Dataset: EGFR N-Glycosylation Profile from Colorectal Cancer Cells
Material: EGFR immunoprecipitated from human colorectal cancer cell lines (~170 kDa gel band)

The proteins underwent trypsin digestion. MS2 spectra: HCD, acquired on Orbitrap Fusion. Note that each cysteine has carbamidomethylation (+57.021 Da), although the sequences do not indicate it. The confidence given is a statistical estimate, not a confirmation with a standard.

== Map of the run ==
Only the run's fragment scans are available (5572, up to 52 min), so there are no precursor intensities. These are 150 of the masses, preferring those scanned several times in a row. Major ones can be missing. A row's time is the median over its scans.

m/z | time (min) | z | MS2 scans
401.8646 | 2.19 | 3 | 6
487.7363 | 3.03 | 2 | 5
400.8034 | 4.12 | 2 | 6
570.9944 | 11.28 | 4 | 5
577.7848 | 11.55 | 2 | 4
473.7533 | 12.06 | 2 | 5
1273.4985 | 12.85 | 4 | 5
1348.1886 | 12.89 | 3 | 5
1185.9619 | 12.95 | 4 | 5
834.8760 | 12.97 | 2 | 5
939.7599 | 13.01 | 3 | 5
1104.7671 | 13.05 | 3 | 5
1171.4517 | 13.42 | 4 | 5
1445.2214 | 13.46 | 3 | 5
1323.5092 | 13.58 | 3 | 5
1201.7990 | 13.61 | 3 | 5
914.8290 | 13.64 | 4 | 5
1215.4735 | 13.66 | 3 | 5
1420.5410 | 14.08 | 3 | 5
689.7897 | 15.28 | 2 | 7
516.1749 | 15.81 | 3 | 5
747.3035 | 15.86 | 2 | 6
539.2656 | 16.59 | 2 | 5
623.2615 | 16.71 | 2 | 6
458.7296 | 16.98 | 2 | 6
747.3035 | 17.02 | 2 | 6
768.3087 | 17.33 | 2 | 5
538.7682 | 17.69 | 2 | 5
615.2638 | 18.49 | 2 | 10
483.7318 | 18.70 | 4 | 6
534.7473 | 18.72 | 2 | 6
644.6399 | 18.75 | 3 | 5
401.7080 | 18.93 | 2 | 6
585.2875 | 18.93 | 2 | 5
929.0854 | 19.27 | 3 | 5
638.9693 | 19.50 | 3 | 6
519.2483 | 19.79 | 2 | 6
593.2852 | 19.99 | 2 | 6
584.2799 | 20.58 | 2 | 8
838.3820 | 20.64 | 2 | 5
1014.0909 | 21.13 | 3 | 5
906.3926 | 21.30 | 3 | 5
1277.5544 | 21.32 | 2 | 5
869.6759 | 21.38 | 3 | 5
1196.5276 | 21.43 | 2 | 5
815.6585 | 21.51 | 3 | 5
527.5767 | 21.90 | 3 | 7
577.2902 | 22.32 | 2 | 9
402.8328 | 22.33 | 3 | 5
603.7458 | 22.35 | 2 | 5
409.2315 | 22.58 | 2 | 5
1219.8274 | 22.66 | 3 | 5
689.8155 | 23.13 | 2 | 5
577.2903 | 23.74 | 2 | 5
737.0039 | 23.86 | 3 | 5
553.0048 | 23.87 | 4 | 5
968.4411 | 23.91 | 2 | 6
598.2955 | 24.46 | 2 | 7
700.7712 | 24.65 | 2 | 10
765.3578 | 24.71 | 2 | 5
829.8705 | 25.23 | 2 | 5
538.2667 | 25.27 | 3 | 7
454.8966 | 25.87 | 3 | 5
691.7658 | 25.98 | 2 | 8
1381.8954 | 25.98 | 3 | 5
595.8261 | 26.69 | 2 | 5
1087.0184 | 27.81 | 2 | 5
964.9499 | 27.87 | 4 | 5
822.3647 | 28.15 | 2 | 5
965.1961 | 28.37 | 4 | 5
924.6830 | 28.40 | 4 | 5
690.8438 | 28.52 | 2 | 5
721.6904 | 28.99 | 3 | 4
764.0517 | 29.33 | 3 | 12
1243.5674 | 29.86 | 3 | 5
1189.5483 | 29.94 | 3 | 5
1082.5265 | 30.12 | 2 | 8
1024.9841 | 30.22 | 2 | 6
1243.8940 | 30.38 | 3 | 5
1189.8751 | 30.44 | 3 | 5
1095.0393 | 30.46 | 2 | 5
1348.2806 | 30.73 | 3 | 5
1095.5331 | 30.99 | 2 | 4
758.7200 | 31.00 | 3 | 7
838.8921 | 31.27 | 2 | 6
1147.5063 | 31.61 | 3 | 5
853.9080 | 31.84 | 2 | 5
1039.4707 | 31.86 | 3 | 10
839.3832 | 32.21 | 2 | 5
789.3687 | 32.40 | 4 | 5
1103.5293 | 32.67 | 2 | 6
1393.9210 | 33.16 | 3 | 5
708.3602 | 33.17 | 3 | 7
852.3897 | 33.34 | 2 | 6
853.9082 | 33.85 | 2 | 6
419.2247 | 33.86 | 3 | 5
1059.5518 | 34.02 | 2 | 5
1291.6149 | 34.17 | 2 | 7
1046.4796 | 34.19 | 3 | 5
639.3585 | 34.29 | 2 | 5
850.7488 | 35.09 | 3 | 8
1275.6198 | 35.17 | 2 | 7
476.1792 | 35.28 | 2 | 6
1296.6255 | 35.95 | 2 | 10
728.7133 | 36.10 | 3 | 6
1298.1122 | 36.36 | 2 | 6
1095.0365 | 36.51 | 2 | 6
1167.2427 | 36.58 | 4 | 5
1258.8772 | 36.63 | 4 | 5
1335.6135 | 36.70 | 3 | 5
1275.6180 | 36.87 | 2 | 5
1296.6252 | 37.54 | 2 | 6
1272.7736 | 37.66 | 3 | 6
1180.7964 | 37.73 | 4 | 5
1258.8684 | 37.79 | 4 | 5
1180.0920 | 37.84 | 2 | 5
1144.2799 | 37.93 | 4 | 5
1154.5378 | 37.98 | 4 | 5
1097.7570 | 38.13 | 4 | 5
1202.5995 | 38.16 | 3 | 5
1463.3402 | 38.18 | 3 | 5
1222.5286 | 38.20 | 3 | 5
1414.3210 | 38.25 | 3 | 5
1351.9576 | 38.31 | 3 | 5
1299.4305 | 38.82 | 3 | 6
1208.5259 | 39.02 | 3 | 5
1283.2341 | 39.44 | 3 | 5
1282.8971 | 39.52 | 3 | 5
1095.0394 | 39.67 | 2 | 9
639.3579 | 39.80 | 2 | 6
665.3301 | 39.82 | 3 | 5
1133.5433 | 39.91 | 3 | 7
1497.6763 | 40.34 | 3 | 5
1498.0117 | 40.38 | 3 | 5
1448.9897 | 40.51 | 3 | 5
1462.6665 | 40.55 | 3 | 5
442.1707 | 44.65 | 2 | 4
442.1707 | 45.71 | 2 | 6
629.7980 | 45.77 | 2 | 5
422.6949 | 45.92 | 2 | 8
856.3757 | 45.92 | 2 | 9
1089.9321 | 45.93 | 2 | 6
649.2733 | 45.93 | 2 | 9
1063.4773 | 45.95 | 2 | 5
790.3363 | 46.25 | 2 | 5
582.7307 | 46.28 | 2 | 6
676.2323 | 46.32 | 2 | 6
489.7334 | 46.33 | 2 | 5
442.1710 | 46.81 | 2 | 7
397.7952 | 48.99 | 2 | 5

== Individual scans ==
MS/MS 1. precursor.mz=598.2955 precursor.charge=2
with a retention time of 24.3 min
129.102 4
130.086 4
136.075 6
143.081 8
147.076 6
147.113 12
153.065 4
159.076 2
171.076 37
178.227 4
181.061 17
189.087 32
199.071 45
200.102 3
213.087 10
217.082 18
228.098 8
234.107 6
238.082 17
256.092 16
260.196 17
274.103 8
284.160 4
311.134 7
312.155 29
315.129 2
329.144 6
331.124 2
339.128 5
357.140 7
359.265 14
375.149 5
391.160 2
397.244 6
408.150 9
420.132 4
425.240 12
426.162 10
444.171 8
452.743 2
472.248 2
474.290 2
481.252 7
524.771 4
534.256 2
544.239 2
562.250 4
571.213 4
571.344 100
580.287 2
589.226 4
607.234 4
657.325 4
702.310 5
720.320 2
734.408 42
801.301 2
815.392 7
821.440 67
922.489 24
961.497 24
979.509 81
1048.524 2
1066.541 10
Peak identities:
147.113  y1
260.196  y2
359.265  y3
474.290  y4
571.344  y5
734.408  y6
821.440  y7
922.489  y8
979.509  y9
1066.541  y10
217.082  b2
274.103  b3
375.149  b4
129.102  y1-H2O
130.086  y1-NH3
452.743  y8-H2O^2
961.497  y9-H2O
481.252  y9-H2O^2
1048.524  y10-H2O
524.771  y10-H2O^2
199.071  b2-H2O
256.092  b3-H2O
357.140  b4-H2O
444.171  b5-H2O
607.234  b6-H2O
189.087  a2
159.076  internal GT
213.087  internal PD
312.155  internal PDV
425.240  internal PDVL
136.075  Imm-Y
Proposed sequence: (+42.01)-SSGTSYPDVLK
Match probability: 0.80
Close rivals: none in contention
Protein: Serine protease 1 (PRSS1, P00760, Bos taurus), a common contaminant, if the peptide is right

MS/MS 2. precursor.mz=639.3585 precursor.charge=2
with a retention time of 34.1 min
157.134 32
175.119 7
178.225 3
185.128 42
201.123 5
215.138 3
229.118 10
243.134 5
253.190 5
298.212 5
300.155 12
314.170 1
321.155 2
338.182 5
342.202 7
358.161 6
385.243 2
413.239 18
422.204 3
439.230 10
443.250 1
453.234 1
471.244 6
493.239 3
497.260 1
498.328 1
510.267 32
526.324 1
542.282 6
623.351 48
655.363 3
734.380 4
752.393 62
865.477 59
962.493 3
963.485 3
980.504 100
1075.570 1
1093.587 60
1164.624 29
Peak identities:
175.119  y1
338.182  y2
439.230  y3
510.267  y4
623.351  y5
752.393  y6
865.477  y7
980.504  y8
1093.587  y9
1164.624  y10
185.128  b2
298.212  b3
413.239  b4
526.324  b5
655.363  b6
321.155  y2-NH3
422.204  y3-NH3
493.239  y4-NH3
734.380  y6-H2O
962.493  y8-H2O
963.485  y8-NH3
1075.570  y9-H2O
157.134  a2
385.243  a4
498.328  a5
201.123  internal LD-CO
215.138  internal LE-CO
229.118  internal LD
243.134  internal LE
300.155  internal ALD
314.170  internal EIA
342.202  internal LDL
358.161  internal DLE
471.244  internal LDLE
Proposed sequence: LALDLEIATYR
Match probability: 0.80
Close rivals: LALDIEIATYR [0.15]
Protein: Keratin, type II cytoskeletal 1 (KRT1, P04264) (or a close relative), a common contaminant

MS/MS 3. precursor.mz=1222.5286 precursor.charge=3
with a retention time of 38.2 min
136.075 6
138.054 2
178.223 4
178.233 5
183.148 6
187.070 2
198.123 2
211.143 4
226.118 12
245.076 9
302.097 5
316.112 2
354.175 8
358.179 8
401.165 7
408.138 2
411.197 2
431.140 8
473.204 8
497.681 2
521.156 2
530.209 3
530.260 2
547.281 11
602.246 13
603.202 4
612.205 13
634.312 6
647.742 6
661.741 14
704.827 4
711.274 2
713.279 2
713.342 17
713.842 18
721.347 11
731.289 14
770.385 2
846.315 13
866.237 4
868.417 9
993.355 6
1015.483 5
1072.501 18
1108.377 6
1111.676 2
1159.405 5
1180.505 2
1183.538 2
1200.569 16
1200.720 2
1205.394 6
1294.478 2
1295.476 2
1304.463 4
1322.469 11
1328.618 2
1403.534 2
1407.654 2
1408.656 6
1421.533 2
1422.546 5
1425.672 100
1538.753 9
Peak identities:
547.281  y5
634.312  y6
721.347  y7
868.417  y8
1015.483  y9
1072.501  y10
1200.569  y11
1328.618  y12
1425.672  y13
713.342  y13^2
1538.753  y14
358.179  b3
473.204  b4
602.246  b5
731.289  b6
846.315  b7
993.355  b8
1108.377  b9
1322.469  b11
1421.533  b12
530.260  y5-NH3
1183.538  y11-NH3
1407.654  y13-H2O
1408.656  y13-NH3
704.827  y13-NH3^2
713.279  b6-H2O
1159.405  b10-CH4SO
1205.394  b10-H2O
1304.463  b11-H2O
1403.534  b12-H2O
1294.478  a11
183.148  internal IP-CO
187.070  internal DA
198.123  internal PQ-CO
211.143  internal IP
226.118  internal PQ
245.076  internal DE
302.097  internal DAD
316.112  internal ADE
354.175  internal PQQ
401.165  internal VDAD
408.138  internal DEY
411.197  internal PQQG
431.140  internal DADE
521.156  internal EEDM(+15.99)
136.075  Imm-Y
713.842  y13^2 M+1
1295.476  a11 M+1
Proposed sequence: (+42.01)-ALMDEEDM(+15.99)DDVVDADEYLIPQQGFFSSPSTSR
Match probability: 0.85
Close rivals: none in contention
Protein: Epidermal growth factor receptor (EGFR, P00533)

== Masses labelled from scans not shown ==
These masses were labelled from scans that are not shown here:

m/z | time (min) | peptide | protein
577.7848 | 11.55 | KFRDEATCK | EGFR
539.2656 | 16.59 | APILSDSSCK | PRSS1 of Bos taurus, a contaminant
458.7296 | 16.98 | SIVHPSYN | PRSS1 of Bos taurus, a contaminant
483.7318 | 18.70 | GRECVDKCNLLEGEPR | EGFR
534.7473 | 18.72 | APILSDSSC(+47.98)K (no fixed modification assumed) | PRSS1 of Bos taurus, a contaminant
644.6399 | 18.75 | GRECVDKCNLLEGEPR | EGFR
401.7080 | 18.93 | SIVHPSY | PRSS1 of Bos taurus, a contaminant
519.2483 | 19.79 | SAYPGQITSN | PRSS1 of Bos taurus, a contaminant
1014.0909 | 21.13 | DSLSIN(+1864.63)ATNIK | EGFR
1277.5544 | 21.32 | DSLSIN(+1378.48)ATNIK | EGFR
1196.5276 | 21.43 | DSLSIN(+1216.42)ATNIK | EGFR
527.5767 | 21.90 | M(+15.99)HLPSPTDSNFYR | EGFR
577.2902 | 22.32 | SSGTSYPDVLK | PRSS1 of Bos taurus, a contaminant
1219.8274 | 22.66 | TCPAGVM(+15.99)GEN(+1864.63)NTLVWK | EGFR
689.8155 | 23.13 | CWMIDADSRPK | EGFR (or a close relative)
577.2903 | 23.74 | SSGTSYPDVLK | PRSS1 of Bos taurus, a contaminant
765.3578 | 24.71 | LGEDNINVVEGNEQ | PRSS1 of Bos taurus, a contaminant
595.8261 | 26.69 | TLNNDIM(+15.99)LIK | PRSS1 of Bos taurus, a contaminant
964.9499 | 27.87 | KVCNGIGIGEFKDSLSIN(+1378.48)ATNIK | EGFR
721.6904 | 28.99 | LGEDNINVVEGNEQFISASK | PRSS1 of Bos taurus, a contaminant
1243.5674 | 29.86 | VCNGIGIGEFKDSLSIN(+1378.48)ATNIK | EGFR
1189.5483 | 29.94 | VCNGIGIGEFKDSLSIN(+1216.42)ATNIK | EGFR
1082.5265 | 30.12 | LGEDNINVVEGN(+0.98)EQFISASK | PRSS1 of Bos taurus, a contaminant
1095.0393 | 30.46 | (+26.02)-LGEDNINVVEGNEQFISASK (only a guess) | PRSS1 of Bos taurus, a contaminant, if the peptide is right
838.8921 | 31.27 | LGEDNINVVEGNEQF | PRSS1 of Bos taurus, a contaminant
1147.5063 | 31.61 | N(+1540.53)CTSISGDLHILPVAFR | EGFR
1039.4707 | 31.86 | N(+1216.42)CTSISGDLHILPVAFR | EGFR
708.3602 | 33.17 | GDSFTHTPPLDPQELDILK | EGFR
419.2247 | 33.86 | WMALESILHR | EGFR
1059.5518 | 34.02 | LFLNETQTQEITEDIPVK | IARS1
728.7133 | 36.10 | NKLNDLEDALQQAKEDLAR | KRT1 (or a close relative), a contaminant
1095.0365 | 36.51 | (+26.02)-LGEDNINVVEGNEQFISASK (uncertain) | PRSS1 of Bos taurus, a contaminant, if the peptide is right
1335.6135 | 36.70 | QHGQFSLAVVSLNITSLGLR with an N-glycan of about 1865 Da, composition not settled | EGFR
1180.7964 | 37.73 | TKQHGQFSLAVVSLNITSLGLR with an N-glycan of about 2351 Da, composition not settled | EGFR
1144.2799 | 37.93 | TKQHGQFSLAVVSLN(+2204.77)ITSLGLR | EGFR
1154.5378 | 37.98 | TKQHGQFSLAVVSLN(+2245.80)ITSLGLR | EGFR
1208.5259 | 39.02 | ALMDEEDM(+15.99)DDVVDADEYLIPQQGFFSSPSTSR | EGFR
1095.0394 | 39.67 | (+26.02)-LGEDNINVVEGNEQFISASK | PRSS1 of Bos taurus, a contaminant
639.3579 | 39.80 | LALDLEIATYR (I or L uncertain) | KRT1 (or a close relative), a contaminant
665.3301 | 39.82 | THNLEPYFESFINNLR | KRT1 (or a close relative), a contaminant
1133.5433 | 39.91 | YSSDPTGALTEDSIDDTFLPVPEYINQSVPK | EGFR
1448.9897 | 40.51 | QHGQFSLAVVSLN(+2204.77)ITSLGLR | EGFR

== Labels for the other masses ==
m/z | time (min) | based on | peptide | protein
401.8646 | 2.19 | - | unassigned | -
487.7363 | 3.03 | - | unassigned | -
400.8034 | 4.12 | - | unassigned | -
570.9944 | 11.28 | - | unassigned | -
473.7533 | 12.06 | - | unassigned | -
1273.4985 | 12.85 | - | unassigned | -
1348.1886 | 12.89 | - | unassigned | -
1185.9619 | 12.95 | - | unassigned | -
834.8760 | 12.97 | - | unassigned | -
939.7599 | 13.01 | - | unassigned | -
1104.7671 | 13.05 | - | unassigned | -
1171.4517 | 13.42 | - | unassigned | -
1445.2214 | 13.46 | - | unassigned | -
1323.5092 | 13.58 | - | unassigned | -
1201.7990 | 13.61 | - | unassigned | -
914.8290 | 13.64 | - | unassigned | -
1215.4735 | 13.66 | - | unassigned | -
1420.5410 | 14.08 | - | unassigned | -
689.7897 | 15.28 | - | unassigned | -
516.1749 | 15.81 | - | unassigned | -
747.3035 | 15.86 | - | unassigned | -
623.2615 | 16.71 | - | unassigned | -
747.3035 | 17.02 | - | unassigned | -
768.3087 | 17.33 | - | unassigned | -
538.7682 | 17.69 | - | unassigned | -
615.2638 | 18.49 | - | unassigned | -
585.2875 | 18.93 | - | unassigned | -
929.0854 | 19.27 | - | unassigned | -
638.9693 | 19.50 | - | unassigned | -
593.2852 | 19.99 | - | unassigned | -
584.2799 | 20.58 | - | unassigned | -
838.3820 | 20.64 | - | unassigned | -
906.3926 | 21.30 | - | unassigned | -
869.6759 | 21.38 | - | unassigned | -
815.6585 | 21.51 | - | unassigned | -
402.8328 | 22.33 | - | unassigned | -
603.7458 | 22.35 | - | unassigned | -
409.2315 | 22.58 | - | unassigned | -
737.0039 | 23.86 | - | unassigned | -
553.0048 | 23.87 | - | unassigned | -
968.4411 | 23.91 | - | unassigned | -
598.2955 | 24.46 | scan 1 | (+42.01)-SSGTSYPDVLK (uncertain) | PRSS1 of Bos taurus, a contaminant, if the peptide is right
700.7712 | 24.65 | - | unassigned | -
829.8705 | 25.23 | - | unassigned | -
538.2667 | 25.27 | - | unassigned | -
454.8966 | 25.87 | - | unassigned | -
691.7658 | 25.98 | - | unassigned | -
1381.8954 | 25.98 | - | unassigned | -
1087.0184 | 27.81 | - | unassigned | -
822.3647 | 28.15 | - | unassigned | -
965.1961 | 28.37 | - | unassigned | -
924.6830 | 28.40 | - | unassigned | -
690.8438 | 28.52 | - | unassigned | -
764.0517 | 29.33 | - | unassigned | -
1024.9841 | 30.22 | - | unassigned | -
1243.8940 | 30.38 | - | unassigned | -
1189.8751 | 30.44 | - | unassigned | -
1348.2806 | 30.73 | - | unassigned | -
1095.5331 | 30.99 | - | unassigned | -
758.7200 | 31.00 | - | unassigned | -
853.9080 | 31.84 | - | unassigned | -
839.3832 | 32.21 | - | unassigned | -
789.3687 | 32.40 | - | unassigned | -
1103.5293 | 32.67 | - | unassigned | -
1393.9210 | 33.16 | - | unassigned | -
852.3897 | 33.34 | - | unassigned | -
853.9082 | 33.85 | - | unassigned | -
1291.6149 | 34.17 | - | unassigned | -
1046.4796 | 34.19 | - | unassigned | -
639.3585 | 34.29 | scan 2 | LALDLEIATYR (I or L uncertain) | KRT1 (or a close relative), a contaminant
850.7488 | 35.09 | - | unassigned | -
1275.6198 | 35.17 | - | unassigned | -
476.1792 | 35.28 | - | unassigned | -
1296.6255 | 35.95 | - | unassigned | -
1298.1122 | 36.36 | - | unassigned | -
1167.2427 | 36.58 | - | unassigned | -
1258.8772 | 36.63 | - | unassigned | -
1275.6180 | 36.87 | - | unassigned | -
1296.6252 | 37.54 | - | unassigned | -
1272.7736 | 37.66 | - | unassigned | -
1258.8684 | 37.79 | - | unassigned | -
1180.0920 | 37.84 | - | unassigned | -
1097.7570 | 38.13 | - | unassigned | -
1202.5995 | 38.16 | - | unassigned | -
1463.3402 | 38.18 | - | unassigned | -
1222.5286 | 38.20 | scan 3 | (+42.01)-ALMDEEDM(+15.99)DDVVDADEYLIPQQGFFSSPSTSR | EGFR
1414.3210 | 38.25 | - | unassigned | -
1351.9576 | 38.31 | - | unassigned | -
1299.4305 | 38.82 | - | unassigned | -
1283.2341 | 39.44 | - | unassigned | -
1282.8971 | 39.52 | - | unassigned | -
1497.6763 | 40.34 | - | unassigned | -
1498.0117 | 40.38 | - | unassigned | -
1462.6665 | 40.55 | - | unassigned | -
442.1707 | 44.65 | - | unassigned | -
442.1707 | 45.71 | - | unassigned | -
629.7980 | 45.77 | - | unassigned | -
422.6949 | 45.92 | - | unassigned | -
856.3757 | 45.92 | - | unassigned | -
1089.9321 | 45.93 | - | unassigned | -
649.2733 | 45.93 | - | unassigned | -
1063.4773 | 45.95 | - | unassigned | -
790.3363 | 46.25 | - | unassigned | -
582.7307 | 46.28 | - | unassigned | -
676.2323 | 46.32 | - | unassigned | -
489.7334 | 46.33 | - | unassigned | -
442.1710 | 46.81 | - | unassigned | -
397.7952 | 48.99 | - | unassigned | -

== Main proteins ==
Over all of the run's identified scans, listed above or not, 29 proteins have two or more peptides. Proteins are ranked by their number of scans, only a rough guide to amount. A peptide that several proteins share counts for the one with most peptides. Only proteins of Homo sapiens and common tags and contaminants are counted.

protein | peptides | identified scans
Epidermal growth factor receptor (EGFR, P00533) | 114 | 405
Serine protease 1 (PRSS1, P00760, Bos taurus), a common contaminant | 68 | 379
Keratin, type II cytoskeletal 1 (KRT1, P04264), a common contaminant | 62 | 169
Keratin, type I cytoskeletal 10 (KRT10, P13645), a common contaminant | 44 | 92
Glycogen debranching enzyme (AGL, P35573) | 52 | 67
Keratin, type I cytoskeletal 9 (KRT9, P35527), a common contaminant | 27 | 64
Keratin, type II cytoskeletal 2 epidermal (KRT2, P35908), a common contaminant | 37 | 60
Keratin, type I cytoskeletal 14 (KRT14, P02533), a common contaminant | 21 | 24
ATP-dependent RNA helicase A (DHX9, Q08211) | 17 | 18
Keratin, type II cytoskeletal 6A (KRT6A, P02538) (or a close relative), a common contaminant | 14 | 15
La-related protein 1 (LARP1, Q6PKG0) | 14 | 14
Keratin, type II cytoskeletal 5 (KRT5, P13647), a common contaminant | 10 | 10
Alpha-2-macroglobulin (A2M, Q7SIH1, Bos taurus), a common contaminant | 10 | 10
Albumin (ALB, P02769, Bos taurus), a common contaminant | 9 | 9
Stress-70 protein, mitochondrial (HSPA9, P38646) | 8 | 8
Leucine-rich PPR motif-containing protein, mitochondrial (LRPPRC, P42704) | 6 | 6
Hornerin (HRNR, Q86YZ3), a common contaminant | 6 | 6
Keratin, type II cytoskeletal 1b (KRT77, Q7Z794), a common contaminant | 6 | 6
Eukaryotic translation initiation factor 3 subunit A (EIF3A, Q14152) | 5 | 5
Keratin, type I cytoskeletal 16 (KRT16, P08779), a common contaminant | 5 | 5
Bifunctional glutamate/proline--tRNA ligase (EPRS1, P07814) | 5 | 5
Isoleucine--tRNA ligase, cytoplasmic (IARS1, P41252) | 2 | 5
Clathrin heavy chain 1 (CLTC, Q00610) | 4 | 4
Immunoglobulin heavy constant alpha 1 (IGHA1, P01876) (or a close relative) | 3 | 3
Ubiquitin-ribosomal protein eL40 fusion protein (UBA52, P62987) (or a close relative) | 2 | 2
Trinucleotide repeat-containing gene 6B protein (TNRC6B, Q9UPQ9) | 2 | 2
Immunoglobulin G-binding protein G (spg, P06654, Streptococcus sp.), a common contaminant | 2 | 2
Trypsin (P00761, Sus scrofa), a common contaminant | 2 | 2
Alpha-S1-casein (CSN1S1, P02662, Bos taurus), a common contaminant | 2 | 2